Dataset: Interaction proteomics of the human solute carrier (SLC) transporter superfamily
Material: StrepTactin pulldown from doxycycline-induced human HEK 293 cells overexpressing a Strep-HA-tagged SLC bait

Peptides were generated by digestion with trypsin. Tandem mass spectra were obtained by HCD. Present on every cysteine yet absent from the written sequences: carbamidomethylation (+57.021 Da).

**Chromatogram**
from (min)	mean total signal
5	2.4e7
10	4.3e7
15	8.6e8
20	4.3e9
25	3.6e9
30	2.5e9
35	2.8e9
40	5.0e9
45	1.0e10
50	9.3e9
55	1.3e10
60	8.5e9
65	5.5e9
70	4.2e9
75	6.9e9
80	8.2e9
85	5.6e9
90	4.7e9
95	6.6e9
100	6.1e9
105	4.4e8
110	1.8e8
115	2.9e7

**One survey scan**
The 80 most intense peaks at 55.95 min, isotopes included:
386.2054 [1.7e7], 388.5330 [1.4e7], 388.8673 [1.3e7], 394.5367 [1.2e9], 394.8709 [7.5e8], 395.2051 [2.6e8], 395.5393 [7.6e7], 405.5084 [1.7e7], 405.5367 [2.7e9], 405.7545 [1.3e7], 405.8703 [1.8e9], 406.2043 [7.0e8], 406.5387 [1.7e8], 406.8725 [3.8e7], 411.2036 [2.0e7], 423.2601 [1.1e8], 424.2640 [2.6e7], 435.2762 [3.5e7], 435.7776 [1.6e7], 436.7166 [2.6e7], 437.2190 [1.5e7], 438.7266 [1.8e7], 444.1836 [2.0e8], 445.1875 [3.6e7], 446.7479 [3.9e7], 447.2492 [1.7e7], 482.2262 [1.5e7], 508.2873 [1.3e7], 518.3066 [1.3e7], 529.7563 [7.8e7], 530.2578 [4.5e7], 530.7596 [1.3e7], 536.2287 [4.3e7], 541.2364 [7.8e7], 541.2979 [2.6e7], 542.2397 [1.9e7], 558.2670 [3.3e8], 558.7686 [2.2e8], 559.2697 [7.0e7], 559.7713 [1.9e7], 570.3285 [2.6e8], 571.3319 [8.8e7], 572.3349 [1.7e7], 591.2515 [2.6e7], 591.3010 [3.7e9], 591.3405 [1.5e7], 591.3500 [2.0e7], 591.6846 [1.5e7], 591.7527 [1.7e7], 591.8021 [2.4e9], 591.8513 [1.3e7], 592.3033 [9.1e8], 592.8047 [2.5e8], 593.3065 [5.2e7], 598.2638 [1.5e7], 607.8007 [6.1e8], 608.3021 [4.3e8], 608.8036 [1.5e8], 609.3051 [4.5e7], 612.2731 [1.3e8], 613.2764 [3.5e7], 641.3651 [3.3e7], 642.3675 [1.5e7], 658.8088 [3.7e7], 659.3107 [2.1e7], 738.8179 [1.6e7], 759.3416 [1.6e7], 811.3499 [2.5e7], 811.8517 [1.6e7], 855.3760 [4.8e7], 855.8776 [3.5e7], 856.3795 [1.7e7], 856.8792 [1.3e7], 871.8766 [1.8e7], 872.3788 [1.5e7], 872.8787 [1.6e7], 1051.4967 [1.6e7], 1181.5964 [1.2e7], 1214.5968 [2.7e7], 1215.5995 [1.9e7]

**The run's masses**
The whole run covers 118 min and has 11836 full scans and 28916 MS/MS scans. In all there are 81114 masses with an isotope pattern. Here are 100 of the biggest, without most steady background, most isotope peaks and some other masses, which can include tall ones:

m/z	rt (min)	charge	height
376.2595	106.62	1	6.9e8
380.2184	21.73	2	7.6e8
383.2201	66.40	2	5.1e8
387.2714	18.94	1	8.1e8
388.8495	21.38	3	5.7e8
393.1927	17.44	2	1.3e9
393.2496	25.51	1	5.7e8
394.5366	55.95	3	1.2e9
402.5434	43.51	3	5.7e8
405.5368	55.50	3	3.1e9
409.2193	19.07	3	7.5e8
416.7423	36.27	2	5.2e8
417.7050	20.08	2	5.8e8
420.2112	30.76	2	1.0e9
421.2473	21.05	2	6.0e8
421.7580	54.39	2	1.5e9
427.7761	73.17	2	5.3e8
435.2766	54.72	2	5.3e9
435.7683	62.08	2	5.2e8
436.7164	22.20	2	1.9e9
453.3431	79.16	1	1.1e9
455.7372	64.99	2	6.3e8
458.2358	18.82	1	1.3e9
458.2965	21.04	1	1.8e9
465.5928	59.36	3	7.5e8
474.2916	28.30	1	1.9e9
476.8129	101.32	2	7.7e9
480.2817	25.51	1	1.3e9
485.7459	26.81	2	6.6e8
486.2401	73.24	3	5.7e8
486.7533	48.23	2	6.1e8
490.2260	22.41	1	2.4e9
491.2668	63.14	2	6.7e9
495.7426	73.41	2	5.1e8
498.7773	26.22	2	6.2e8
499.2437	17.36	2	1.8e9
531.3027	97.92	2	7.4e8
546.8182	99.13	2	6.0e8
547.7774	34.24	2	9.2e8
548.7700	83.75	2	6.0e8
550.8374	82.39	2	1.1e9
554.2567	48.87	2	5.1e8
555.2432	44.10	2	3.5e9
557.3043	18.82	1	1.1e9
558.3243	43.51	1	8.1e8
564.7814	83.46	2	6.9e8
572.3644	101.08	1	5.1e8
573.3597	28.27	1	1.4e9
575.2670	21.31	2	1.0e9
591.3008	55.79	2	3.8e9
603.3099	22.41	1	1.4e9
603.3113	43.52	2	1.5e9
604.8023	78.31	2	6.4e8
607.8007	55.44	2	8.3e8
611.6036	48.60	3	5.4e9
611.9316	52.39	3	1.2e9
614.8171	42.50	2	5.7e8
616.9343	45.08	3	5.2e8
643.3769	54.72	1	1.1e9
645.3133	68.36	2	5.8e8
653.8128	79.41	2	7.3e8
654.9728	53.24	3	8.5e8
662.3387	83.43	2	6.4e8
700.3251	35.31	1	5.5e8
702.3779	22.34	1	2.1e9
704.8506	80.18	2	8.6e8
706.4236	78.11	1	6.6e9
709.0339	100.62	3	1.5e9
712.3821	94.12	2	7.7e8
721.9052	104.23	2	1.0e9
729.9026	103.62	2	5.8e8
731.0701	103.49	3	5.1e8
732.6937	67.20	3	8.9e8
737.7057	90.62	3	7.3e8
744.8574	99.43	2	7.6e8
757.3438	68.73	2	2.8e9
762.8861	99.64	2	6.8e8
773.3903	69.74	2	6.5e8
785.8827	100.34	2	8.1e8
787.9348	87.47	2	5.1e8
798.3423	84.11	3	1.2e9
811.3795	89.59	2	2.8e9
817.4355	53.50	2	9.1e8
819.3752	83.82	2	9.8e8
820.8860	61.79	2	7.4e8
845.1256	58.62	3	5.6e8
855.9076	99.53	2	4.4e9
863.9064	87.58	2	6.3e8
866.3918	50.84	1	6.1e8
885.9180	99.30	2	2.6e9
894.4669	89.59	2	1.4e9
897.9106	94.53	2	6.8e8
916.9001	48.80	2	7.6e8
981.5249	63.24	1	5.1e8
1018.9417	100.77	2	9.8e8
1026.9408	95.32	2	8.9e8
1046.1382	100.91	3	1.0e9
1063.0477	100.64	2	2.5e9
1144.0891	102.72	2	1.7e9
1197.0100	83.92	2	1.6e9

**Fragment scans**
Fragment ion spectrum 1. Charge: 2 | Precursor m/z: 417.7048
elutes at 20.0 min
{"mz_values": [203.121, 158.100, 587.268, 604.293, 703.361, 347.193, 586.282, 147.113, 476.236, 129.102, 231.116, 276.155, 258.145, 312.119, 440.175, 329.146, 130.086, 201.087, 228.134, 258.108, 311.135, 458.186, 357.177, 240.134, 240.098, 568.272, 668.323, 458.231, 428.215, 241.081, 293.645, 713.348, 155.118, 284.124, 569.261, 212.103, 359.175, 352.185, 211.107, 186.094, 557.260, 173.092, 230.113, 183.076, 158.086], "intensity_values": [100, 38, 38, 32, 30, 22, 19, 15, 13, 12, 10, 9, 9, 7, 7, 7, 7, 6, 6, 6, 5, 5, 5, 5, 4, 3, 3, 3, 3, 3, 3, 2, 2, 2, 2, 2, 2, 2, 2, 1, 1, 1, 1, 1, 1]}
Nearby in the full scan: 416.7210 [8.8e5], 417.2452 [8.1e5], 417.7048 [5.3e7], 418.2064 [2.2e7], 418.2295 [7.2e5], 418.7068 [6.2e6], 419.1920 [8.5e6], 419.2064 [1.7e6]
Plausible peptides:
1. MVQEAEK (0.99)
From: Heat shock 70 kDa protein 1A (HSPA1A, P0DMV8) (or a close relative)
Ion assignments:
129.102: y1-H2O
130.086: y1-NH3
147.113: y1
173.092: EA-CO internal
183.076: EA-H2O internal
201.087: EA internal
203.121: a2
228.134: VQ internal
230.113: QE-CO internal
231.116: b2
240.098: QE-H2O internal
258.108: QE internal
258.145: y2-H2O
276.155: y2
293.645: y5-H2O(2+)
311.135: QEA-H2O internal
329.146: QEA internal
347.193: y3
352.185: y6(2+)
357.177: VQE internal
359.175: b3
428.215: VQEA internal
458.186: QEAE internal
476.236: y4
586.282: y5-H2O
587.268: y5-NH3
604.293: y5
703.361: y6

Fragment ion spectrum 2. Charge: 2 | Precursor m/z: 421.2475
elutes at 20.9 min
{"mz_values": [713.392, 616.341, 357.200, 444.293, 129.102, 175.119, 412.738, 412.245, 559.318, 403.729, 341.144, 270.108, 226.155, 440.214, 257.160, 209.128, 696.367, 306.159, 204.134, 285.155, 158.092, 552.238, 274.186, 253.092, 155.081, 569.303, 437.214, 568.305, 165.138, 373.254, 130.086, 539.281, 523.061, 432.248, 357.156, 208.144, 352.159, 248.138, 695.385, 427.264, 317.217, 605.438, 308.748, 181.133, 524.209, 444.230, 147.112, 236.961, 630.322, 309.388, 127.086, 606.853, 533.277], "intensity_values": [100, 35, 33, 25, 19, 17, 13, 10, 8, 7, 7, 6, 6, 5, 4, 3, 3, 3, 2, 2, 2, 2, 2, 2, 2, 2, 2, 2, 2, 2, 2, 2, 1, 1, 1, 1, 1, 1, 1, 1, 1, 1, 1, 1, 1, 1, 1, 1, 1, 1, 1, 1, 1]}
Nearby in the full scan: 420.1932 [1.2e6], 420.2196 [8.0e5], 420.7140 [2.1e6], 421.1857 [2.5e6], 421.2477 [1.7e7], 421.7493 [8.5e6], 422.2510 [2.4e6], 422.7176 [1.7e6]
Plausible peptides:
1. KPNDLVR (0.90)
From: E3 ubiquitin-protein ligase RNF128 (RNF128, Q8TEB7) (or a close relative)
Ion assignments:
158.092: y1-NH3
175.119: y1
208.144: b2-H2O
209.128: b2-NH3
226.155: b2
257.160: y2-NH3
274.186: y2
357.200: y6(2+)
412.245: prec-H2O(2+)
412.738: prec-NH3(2+)
437.214: b4-H2O
440.214: PNDL internal
539.281: PNDLV internal
568.305: b5
616.341: y5
695.385: y6-H2O
696.367: y6-NH3
713.392: y6

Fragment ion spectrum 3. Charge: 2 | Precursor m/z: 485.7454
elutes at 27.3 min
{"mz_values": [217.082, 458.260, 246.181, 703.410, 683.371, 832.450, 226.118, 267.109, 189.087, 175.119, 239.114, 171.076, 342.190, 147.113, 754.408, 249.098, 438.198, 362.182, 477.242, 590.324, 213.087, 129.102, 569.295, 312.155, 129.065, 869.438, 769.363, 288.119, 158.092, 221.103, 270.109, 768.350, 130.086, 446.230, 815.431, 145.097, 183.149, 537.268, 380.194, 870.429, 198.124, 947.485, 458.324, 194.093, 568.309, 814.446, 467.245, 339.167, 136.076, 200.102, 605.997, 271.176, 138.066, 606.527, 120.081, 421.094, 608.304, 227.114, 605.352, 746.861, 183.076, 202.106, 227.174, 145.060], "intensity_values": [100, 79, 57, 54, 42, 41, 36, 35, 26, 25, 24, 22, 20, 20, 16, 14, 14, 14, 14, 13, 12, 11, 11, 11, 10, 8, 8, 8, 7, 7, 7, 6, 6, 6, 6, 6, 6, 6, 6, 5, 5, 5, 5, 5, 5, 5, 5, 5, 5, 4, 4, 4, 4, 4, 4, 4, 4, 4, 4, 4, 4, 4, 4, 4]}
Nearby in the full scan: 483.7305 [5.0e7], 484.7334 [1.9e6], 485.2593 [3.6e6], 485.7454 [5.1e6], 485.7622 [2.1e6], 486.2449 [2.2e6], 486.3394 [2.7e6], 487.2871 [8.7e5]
Plausible peptides:
1. TDAPQPDVK (0.99)
From: Calnexin (CANX, P27824)
Ion assignments:
129.102: y1-H2O
130.086: y1-NH3
147.113: y1
189.087: a2
198.124: PQ-CO internal
213.087: PD internal
217.082: b2
226.118: PQ internal
246.181: y2
270.109: b3-H2O
288.119: b3
312.155: PDV internal
342.190: y6(2+)
438.198: PQPD internal
458.260: y4
537.268: PQPDV internal
568.309: y5-H2O
569.295: y5-NH3
683.371: y6
754.408: y7
869.438: y8

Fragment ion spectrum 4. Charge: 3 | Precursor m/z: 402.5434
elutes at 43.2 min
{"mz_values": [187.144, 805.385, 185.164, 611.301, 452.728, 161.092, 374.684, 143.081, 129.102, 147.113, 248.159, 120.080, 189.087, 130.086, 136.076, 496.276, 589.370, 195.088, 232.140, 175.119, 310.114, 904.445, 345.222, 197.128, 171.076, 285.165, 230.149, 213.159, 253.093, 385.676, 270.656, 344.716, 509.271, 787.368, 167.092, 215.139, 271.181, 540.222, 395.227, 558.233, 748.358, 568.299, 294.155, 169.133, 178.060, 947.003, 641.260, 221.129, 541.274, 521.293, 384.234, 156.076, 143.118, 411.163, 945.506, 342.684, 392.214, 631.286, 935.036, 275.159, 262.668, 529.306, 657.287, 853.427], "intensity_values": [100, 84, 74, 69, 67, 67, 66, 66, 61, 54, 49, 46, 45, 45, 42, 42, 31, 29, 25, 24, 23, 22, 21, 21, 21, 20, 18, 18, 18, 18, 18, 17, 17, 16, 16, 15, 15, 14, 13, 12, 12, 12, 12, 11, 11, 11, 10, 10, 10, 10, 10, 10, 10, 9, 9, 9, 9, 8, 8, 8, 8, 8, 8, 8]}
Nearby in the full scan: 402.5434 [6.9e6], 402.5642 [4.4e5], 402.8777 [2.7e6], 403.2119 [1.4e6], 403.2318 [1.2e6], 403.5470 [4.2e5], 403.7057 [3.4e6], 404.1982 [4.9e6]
Plausible peptides:
1. STLVGHDTFTK (0.99)
From: Streptavidin (P22629, Streptomyces avidinii), a common contaminant
Ion assignments:
120.080: imm F
129.102: y1-H2O
130.086: y1-NH3
147.113: y1
161.092: a2
167.092: GH-CO internal
171.076: b2-H2O
185.164: LV-CO internal
187.144: TL-CO internal
189.087: b2
195.088: GH internal
197.128: TL-H2O internal
213.159: LV internal
215.139: TL internal
230.149: y2-H2O
248.159: y2
253.093: HD internal
294.155: VGH internal
310.114: GHD internal
374.684: y6(2+)
395.227: y3
411.163: GHDT internal
452.728: y8(2+)
496.276: y4
509.271: y9(2+)
611.301: y5
748.358: y6
787.368: y7-H2O
805.385: y7
904.445: y8

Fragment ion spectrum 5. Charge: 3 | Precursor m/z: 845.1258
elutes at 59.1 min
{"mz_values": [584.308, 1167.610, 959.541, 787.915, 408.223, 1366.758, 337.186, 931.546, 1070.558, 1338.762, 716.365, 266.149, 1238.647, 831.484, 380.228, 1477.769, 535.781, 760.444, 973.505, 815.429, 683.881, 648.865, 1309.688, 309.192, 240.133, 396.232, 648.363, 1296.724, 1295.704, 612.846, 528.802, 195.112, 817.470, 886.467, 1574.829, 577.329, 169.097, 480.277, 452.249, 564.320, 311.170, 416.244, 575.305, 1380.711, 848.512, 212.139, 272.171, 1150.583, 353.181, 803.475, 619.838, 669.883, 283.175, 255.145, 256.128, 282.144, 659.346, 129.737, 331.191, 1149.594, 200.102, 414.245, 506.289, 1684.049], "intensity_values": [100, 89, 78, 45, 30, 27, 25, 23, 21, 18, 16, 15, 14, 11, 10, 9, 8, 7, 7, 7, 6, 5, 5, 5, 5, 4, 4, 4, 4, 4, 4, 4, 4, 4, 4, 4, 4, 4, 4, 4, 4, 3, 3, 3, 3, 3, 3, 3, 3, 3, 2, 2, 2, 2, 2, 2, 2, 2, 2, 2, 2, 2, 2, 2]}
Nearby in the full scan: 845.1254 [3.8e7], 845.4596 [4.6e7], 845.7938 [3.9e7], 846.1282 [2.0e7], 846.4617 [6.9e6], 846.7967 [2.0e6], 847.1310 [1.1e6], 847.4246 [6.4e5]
Plausible peptides:
1. AAPRPAPVAQPPAAAPPSAVGSSAAAPR (0.99)
From: Coiled-coil-helix-coiled-coil-helix domain-containing protein 2 (CHCHD2, Q9Y6H1) (or a close relative)
Ion assignments:
169.097: AP internal
195.112: PP internal
200.102: AQ internal
212.139: a3
240.133: b3
255.145: y2-NH3
256.128: PSA internal
266.149: PAP internal
272.171: y2
282.144: PPS internal
311.170: PAAA internal
331.191: b7(2+)
337.186: PPAA internal
353.181: APPS internal
396.232: b4
408.223: y9(2+)
414.245: y4
416.244: b9(2+)
452.249: PPSAV internal
480.277: b10(2+)
528.802: b11(2+)
535.781: y12(2+)
564.320: b6
575.305: y13-H2O(2+)
577.329: b12(2+)
584.308: y13(2+)
612.846: b13(2+)
648.363: b14(2+)
648.865: b14(2+) M+1
659.346: y7
683.881: b15(2+)
716.365: y8
760.444: b8
787.915: y18(2+)
815.429: y9
831.484: b9
886.467: y10
931.546: a10
959.541: b10
973.505: y11
1070.558: y12
1149.594: y13-H2O
1150.583: y13-NH3
1167.610: y13
1238.647: y14
1295.704: b14
1309.688: y15
1338.762: a15
1366.758: b15
1380.711: y16
1477.769: y17
1574.829: y18

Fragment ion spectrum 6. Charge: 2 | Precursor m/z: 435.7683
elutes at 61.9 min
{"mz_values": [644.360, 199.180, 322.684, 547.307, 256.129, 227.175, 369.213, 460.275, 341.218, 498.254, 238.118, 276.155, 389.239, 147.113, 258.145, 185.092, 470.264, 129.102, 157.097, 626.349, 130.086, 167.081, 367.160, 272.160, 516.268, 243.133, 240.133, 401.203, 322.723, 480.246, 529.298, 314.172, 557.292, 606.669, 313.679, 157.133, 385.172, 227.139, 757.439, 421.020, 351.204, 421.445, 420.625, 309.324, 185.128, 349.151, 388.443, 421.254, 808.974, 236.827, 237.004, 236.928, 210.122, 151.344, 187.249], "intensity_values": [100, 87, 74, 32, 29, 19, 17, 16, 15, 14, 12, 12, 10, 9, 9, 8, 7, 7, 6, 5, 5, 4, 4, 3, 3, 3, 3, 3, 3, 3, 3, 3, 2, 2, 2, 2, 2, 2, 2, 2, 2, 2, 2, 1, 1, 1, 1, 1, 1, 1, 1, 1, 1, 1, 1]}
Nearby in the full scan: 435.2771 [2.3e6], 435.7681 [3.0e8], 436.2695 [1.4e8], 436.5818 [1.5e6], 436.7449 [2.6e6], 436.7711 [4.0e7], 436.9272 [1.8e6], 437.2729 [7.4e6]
Plausible peptides:
1. LLPGTIEK (0.99)
From: Rho guanine nucleotide exchange factor 7 (ARHGEF7, Q14155)
Ion assignments:
129.102: y1-H2O
130.086: y1-NH3
147.113: y1
199.180: a2
227.175: b2
238.118: PGT-H2O internal
243.133: IE internal
256.129: PGT internal
258.145: y2-H2O
272.160: GTI internal
276.155: y2
313.679: y6-H2O(2+)
314.172: y6-NH3(2+)
322.684: y6(2+)
369.213: LPGT internal
389.239: y3
401.203: GTIE internal
498.254: PGTIE internal
529.298: y5-H2O
547.307: y5
626.349: y6-H2O
644.360: y6
757.439: y7

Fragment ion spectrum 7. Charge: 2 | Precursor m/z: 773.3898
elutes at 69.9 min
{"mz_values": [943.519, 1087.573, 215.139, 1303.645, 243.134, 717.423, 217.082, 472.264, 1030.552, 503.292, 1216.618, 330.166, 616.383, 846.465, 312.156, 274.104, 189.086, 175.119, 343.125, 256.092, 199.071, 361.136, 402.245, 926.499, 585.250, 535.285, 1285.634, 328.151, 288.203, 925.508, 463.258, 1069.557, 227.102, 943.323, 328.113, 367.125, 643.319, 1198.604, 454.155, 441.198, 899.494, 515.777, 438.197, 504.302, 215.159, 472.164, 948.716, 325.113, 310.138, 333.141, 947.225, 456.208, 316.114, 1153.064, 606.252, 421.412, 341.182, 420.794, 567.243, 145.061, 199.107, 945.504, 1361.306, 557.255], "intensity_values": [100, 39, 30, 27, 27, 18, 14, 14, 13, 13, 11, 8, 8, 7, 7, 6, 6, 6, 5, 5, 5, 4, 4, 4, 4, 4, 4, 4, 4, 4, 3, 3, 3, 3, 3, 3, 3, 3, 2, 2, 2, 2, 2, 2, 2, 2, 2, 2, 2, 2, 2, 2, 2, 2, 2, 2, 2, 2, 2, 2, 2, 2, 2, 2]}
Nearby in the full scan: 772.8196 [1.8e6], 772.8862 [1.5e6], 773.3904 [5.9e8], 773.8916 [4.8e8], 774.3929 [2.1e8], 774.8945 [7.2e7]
Plausible peptides:
1. LESEGSPETLTNLR (0.99)
From: Very-long-chain (3R)-3-hydroxyacyl-CoA dehydratase 3 (HACD3, Q9P035)
Ion assignments:
145.061: GS internal
175.119: y1
189.086: ES-CO internal
199.071: ES-H2O internal
199.107: PE-CO internal
215.139: a2
217.082: ES internal
227.102: PE internal
243.134: b2
256.092: SEG-H2O internal
274.104: SEG internal
288.203: y2
310.138: PET-H2O internal
312.156: b3-H2O
328.151: PET internal
330.166: b3
361.136: SEGS internal
402.245: y3
441.198: b4-H2O
463.258: y8-H2O(2+)
472.264: y8(2+)
503.292: y4
515.777: y9(2+)
535.285: y10-H2O(2+)
585.250: b6-H2O
643.319: y12-H2O(2+)
717.423: y6
846.465: y7
925.508: y8-H2O
926.499: y8-NH3
943.519: y8
1030.552: y9
1069.557: y10-H2O
1087.573: y10
1198.604: y11-H2O
1216.618: y11
1285.634: y12-H2O
1303.645: y12

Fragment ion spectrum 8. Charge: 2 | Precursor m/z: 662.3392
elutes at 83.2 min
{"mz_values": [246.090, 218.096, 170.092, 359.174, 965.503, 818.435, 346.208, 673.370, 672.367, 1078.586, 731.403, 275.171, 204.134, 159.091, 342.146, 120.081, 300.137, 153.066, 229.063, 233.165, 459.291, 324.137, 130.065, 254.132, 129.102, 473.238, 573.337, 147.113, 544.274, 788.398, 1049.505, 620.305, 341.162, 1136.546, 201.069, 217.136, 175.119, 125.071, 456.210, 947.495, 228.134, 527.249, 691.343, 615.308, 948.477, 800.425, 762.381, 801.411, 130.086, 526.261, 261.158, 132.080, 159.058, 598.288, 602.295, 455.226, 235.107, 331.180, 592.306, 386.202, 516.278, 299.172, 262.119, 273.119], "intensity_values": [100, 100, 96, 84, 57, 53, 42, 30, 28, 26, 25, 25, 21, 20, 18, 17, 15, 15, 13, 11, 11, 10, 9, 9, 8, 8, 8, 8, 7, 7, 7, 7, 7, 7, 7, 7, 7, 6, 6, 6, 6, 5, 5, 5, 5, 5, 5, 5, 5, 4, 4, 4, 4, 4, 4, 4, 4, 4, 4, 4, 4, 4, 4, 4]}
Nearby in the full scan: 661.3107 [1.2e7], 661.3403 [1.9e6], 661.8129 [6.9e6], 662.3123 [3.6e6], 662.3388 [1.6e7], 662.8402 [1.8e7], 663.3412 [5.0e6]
Plausible peptides:
1. NMLFSGTNIAAGK (0.99)
From: Sarcoplasmic/endoplasmic reticulum calcium ATPase 2 (ATP2A2, P16615) (or a close relative)
Ion assignments:
120.081: imm F
129.102: y1-H2O
130.086: y1-NH3
147.113: y1
204.134: y2
218.096: a2
228.134: NI internal
229.063: b2-NH3
233.165: LF-CO internal
235.107: FS internal
246.090: b2
261.158: LF internal
273.119: GTN internal
275.171: y3
299.172: NIA internal
331.180: a3
341.162: b3-H2O
342.146: b3-NH3
346.208: y4
359.174: b3
386.202: GTNI internal
459.291: y5
573.337: y6
731.403: y8
800.425: y9-H2O
801.411: y9-NH3
818.435: y9
947.495: y10-H2O
948.477: y10-NH3
965.503: y10
1049.505: b10
1078.586: y11

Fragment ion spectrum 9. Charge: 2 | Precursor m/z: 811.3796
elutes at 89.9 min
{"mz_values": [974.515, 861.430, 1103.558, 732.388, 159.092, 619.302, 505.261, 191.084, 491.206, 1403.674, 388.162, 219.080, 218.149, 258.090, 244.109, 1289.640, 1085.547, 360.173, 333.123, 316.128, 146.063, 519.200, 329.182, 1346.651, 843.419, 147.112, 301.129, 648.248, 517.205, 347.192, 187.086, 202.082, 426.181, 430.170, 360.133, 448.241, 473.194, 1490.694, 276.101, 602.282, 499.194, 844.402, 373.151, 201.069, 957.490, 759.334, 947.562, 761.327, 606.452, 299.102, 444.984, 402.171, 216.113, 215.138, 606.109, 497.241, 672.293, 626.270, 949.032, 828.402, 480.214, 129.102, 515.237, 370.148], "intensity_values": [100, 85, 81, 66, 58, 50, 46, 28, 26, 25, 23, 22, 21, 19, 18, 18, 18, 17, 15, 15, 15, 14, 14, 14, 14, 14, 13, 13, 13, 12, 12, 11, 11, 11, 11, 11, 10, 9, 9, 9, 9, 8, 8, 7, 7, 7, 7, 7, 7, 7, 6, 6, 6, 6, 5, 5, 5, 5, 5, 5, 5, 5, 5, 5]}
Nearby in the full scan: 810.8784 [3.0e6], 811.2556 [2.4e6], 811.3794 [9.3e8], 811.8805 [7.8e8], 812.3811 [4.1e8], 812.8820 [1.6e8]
Plausible peptides:
1. MSGGWELELNGTEAK (0.99)
From: Complement component 1 Q subcomponent-binding protein, mitochondrial (C1QBP, Q07021)
Ion assignments:
129.102: y1-H2O
147.112: y1
159.092: imm W
191.084: a2
201.069: b2-H2O
202.082: SGG internal
216.113: GW-CO internal
218.149: y2
219.080: b2
244.109: GW internal
258.090: b3-H2O
276.101: b3
301.129: GGW internal
316.128: WE internal
329.182: y3-H2O
333.123: b4
347.192: y3
373.151: GWE internal
388.162: SGGW internal
430.170: GGWE internal
448.241: y4
491.206: a5
505.261: y5
519.200: b5
602.282: y6-NH3
619.302: y6
648.248: b6
732.388: y7
761.327: b7
843.419: y8-H2O
844.402: y8-NH3
861.430: y8
957.490: y9-NH3
974.515: y9
1085.547: y10-H2O
1103.558: y10
1289.640: y11
1346.651: y12
1403.674: y13
1490.694: y14

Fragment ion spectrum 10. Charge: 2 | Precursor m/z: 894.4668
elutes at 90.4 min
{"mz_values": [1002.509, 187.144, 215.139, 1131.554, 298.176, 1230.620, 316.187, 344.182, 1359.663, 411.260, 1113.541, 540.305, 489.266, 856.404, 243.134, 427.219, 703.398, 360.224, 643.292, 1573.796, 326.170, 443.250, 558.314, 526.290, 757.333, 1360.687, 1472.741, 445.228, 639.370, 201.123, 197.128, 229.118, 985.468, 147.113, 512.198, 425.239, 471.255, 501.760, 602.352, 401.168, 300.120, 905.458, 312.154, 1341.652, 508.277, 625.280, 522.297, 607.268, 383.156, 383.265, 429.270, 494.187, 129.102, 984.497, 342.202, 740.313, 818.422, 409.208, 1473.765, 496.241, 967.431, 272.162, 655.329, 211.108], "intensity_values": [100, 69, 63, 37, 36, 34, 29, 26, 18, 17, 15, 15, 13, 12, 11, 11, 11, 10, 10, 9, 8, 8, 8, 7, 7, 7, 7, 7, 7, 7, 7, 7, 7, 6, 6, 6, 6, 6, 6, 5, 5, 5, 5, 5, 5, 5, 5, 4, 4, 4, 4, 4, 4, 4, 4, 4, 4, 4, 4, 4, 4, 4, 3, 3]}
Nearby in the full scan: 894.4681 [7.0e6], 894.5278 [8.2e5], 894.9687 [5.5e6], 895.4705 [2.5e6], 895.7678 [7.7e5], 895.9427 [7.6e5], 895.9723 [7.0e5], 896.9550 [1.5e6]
Plausible peptides:
1. TITLEVEPSDTIENVK (0.99)
From: Ubiquitin-ribosomal protein eL40 fusion protein (UBA52, P62987) (or a close relative)
Ion assignments:
129.102: y1-H2O
147.113: y1
187.144: a2
197.128: b2-H2O
201.123: EV-CO internal
211.108: EV-H2O internal
215.139: b2
229.118: EV internal
243.134: LE internal
298.176: b3-H2O
300.120: PSD internal
316.187: b3
326.170: VEP internal
342.202: LEV internal
344.182: TLE internal
360.224: y3
401.168: PSDT internal
411.260: b4-H2O
429.270: b4
443.250: TLEV internal
471.255: y4-H2O
489.266: y4
501.760: y9(2+)
540.305: b5-H2O
558.314: b5
602.352: y5
639.370: b6-H2O
643.292: PSDTIE internal
703.398: y6
818.422: y7
905.458: y8
984.497: y9-H2O
1002.509: y9
1113.541: y10-H2O
1131.554: y10
1230.620: y11
1341.652: y12-H2O
1359.663: y12
1472.741: y13
1573.796: y14

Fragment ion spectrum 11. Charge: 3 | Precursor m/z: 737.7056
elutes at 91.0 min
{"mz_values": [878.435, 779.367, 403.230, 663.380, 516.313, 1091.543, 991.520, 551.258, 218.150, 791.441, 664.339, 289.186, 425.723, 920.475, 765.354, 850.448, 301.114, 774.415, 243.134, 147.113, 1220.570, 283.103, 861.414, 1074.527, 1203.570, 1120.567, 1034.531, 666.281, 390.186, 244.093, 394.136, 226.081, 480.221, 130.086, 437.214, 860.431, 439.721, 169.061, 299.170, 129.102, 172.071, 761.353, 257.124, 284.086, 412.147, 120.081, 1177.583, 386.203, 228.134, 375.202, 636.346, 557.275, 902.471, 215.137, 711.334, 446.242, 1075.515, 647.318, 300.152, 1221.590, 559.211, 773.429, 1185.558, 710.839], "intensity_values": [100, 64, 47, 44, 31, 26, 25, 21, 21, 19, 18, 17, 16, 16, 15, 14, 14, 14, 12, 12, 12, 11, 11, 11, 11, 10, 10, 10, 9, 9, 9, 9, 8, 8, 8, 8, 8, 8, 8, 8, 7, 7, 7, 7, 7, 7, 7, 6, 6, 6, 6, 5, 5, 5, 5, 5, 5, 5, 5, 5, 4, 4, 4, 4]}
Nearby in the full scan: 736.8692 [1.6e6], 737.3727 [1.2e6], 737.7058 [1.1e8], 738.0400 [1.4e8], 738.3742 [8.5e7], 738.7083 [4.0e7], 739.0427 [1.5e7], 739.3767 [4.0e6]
Plausible peptides:
1. LGEHNIDVLEGNEQFINAAK (0.99)
From: Trypsin (P00761, Sus scrofa), a common contaminant
Ion assignments:
120.081: imm F
129.102: y1-H2O
130.086: y1-NH3
147.113: y1
172.071: GN internal
215.137: LE-CO internal
218.150: y2
226.081: NE-H2O internal
228.134: NI internal
243.134: LE internal
244.093: NE internal
257.124: NAA internal
283.103: EGN-H2O internal
289.186: y3
299.170: INA internal
300.152: b3
301.114: EGN internal
375.202: FIN internal
386.203: y4-NH3
390.186: b7(2+)
403.230: y4
437.214: b4
439.721: b8(2+)
446.242: FINA internal
480.221: HNID internal
516.313: y5
551.258: b5
636.346: a6
647.318: b6-NH3
663.380: y6
664.339: b6
710.839: b13(2+)
711.334: b13(2+) M+1
761.353: b7-H2O
774.415: y7-NH3
779.367: b7
791.441: y7
860.431: b8-H2O
861.414: b8-NH3
878.435: b8
902.471: y8-H2O
920.475: y8
991.520: b9
1034.531: y9
1074.527: y10-NH3
1091.543: y10
1120.567: b10
1177.583: b11
1203.570: y11-NH3

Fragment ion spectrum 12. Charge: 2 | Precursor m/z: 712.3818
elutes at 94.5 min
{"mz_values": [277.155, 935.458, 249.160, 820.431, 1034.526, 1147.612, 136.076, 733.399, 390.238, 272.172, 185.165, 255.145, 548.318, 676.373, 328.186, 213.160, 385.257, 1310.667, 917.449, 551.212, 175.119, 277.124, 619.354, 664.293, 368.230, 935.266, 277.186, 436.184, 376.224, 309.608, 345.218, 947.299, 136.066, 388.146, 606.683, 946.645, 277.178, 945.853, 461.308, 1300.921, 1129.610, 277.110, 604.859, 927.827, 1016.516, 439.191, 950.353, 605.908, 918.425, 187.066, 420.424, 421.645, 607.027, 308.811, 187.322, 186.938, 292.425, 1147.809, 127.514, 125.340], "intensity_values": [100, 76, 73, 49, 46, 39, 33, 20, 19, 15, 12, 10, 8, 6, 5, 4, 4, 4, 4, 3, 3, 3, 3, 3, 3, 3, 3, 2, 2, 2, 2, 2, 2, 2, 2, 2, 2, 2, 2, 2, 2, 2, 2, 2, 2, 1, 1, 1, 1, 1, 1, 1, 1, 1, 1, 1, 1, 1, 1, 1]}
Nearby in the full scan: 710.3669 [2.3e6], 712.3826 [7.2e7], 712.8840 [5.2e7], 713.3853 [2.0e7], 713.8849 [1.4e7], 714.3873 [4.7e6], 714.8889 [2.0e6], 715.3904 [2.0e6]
Plausible peptides:
1. IYLVDSGGAYLPR (0.99)
From: Methylcrotonoyl-CoA carboxylase beta chain, mitochondrial (MCCC2, Q9HCC0)
Ion assignments:
136.076: imm Y
175.119: y1
185.165: LV-CO internal
213.160: LV internal
249.160: a2
255.145: y2-NH3
272.172: y2
277.155: b2
328.186: LVD internal
368.230: y3-NH3
376.224: YLV internal
385.257: y3
390.238: b3
548.318: y4
619.354: y5
676.373: y6
733.399: y7
820.431: y8
917.449: y9-H2O
918.425: y9-NH3
935.458: y9
1016.516: y10-H2O
1034.526: y10
1129.610: y11-H2O
1147.612: y11
1310.667: y12

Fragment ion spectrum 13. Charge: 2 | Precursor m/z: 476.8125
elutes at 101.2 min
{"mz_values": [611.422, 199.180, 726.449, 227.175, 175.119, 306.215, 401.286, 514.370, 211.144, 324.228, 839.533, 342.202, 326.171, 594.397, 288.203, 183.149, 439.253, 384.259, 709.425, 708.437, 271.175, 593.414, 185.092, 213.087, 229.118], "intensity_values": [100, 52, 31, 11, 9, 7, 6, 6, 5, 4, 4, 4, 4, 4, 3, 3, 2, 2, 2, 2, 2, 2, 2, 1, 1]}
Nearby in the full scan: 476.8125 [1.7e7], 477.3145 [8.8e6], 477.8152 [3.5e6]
Plausible peptides:
1. LIDPLLLR (0.99)
From: Solute carrier family 15 member 3 (SLC15A3, Q8IY34)
Ion assignments:
175.119: y1
183.149: PL-CO internal
185.092: DP-CO internal
199.180: a2
211.144: PL internal
213.087: DP internal
227.175: b2
229.118: ID internal
271.175: y2-NH3
288.203: y2
306.215: y5(2+)
324.228: PLL internal
326.171: IDP internal
342.202: b3
384.259: y3-NH3
401.286: y3
439.253: b4
514.370: y4
594.397: y5-NH3
611.422: y5
708.437: y6-H2O
709.425: y6-NH3
726.449: y6
839.533: y7

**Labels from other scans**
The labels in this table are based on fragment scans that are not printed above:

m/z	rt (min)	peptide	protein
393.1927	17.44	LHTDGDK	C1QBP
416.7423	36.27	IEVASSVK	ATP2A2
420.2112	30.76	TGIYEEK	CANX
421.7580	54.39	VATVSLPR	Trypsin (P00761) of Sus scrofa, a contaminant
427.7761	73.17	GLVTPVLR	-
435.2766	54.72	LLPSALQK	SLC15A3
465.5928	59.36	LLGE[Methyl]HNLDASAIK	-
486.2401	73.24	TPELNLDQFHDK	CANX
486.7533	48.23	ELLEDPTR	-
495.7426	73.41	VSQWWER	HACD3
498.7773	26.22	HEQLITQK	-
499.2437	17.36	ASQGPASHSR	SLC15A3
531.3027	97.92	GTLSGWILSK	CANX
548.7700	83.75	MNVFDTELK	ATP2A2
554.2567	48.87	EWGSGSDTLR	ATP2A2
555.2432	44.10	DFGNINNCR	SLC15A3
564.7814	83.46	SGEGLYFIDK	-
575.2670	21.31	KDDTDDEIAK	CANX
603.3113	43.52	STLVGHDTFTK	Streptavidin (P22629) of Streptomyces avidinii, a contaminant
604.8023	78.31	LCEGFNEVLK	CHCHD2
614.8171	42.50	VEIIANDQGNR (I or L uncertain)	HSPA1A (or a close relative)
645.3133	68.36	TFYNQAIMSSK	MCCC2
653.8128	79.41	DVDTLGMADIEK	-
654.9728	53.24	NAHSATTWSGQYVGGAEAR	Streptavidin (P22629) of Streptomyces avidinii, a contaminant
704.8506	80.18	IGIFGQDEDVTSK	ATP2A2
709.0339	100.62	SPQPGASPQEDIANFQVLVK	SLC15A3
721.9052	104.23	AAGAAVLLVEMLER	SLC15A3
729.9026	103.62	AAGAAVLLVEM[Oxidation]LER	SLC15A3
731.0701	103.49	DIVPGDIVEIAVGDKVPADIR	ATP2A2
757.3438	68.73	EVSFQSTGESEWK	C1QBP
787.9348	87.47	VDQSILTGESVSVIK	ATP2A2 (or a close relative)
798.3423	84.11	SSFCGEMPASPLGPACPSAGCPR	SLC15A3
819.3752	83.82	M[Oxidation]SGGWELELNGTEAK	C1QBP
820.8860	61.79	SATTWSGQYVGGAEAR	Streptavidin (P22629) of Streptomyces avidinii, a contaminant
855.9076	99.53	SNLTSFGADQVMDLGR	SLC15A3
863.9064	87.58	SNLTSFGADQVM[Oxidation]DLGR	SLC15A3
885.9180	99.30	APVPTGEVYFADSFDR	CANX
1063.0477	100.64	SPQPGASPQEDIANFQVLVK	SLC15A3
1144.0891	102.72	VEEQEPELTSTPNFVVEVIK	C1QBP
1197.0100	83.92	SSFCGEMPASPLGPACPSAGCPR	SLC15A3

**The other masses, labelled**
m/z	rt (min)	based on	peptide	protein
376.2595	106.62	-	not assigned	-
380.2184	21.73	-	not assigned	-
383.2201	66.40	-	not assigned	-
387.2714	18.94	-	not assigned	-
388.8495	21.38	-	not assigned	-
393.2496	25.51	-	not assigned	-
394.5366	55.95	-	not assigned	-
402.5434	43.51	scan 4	STLVGHDTFTK	Streptavidin (P22629) of Streptomyces avidinii, a contaminant
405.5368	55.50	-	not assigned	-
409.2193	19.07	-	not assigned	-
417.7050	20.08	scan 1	MVQEAEK	HSPA1A (or a close relative)
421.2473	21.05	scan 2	KPNDLVR	RNF128 (or a close relative)
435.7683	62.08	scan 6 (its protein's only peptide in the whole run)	LLPGTIEK	ARHGEF7 (rests on one peptide)
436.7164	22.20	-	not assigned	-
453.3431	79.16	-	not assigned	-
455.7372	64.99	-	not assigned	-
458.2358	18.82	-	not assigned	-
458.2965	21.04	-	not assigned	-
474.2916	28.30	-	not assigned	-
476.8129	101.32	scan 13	LIDPLLLR	SLC15A3
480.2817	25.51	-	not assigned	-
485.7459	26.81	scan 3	TDAPQPDVK	CANX
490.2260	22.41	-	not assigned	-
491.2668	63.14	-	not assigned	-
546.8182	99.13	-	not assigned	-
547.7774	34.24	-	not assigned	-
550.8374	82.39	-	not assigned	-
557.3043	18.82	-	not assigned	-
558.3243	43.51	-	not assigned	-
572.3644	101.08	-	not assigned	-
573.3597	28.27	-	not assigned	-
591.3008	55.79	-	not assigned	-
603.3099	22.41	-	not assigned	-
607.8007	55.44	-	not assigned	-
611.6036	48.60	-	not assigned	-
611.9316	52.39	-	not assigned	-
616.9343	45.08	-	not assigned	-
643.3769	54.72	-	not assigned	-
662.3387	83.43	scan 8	NMLFSGTNIAAGK	ATP2A2 (or a close relative)
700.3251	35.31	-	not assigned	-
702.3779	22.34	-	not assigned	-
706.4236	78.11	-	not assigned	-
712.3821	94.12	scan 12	IYLVDSGGAYLPR	MCCC2
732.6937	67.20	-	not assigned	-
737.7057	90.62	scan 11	LGEHNIDVLEGNEQFINAAK	Trypsin (P00761) of Sus scrofa, a contaminant
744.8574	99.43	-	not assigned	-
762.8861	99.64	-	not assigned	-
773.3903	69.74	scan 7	LESEGSPETLTNLR	HACD3
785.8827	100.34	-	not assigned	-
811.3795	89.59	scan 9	MSGGWELELNGTEAK	C1QBP
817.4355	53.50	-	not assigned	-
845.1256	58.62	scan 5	AAPRPAPVAQPPAAAPPSAVGSSAAAPR	CHCHD2 (or a close relative)
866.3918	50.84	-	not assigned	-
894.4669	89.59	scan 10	TITLEVEPSDTIENVK	UBA52 (or a close relative)
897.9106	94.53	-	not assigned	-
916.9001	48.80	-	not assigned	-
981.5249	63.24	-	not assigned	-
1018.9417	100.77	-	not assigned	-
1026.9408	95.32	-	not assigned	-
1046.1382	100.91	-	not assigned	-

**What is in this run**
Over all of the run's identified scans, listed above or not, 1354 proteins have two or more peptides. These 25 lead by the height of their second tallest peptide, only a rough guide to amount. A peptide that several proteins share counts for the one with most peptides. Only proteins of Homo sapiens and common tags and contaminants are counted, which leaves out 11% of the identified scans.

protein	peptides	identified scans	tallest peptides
Solute carrier family 15 member 3 (SLC15A3, Q8IY34)	65	254	7.7e9 5.3e9 4.4e9
Complement component 1 Q subcomponent-binding protein, mitochondrial (C1QBP, Q07021)	41	143	5.2e9 3.9e9 2.8e9
Calnexin (CANX, P27824)	58	143	2.6e9 1.7e9 1.5e9
Ubiquitin-ribosomal protein eL40 fusion protein (UBA52, P62987)	8	33	1.4e9 1.1e9 4.8e8
Streptavidin (P22629, Streptomyces avidinii), a common contaminant	18	56	1.5e9 8.5e8 7.4e8
Trypsin (P00761, Sus scrofa), a common contaminant	8	17	1.5e9 7.3e8 5.8e8
Sarcoplasmic/endoplasmic reticulum calcium ATPase 2 (ATP2A2, P16615)	75	194	8.6e8 6.4e8 6.0e8
Methylcrotonoyl-CoA carboxylase beta chain, mitochondrial (MCCC2, Q9HCC0)	42	91	7.7e8 5.8e8 4.6e8
Heat shock 70 kDa protein 1A (HSPA1A, P0DMV8)	46	83	5.8e8 5.7e8 4.7e8
Coiled-coil-helix-coiled-coil-helix domain-containing protein 2 (CHCHD2, Q9Y6H1)	10	36	6.4e8 5.6e8 4.0e8
Very-long-chain (3R)-3-hydroxyacyl-CoA dehydratase 3 (HACD3, Q9P035)	16	48	6.5e8 5.1e8 4.3e8
Propionyl-CoA carboxylase beta chain, mitochondrial (PCCB, P05166)	35	74	4.8e8 4.1e8 3.3e8
Tubulin alpha-1B chain (TUBA1B, P68363) (or a close relative)	28	57	4.4e8 4.1e8 4.0e8
Tubulin beta-4B chain (TUBB4B, P68371)	42	107	8.3e8 3.8e8 3.5e8
ATP synthase F(1) complex subunit alpha, mitochondrial (ATP5F1A, P25705)	32	59	4.0e8 3.8e8 3.6e8
ATP synthase F(1) complex subunit beta, mitochondrial (ATP5F1B, P06576)	30	65	4.1e8 3.5e8 3.1e8
Actin, cytoplasmic 1 (ACTB, P60709)	22	39	4.1e8 2.8e8 2.2e8
Heat shock cognate 71 kDa protein (HSPA8, P11142)	34	75	4.3e8 2.6e8 2.3e8
Delta(14)-sterol reductase LBR (LBR, Q14739)	21	33	2.5e8 2.3e8 2.1e8
Large ribosomal subunit protein uL14 (RPL23, P62829)	8	16	2.4e8 2.3e8 2.0e8
Tubulin beta chain (TUBB, P07437)	6	12	3.9e8 2.2e8 1.6e8
Non-selective voltage-gated ion channel VDAC2 (VDAC2, P45880)	18	39	2.0e8 2.0e8 1.9e8
Surfeit locus protein 4 (SURF4, O15260)	5	14	4.5e8 1.6e8 3.8e7
Mannosyl-oligosaccharide glucosidase (MOGS, Q13724)	48	81	1.7e8 1.5e8 1.4e8
Sigma non-opioid intracellular receptor 1 (SIGMAR1, Q99720)	4	11	2.4e8 1.5e8 2.4e7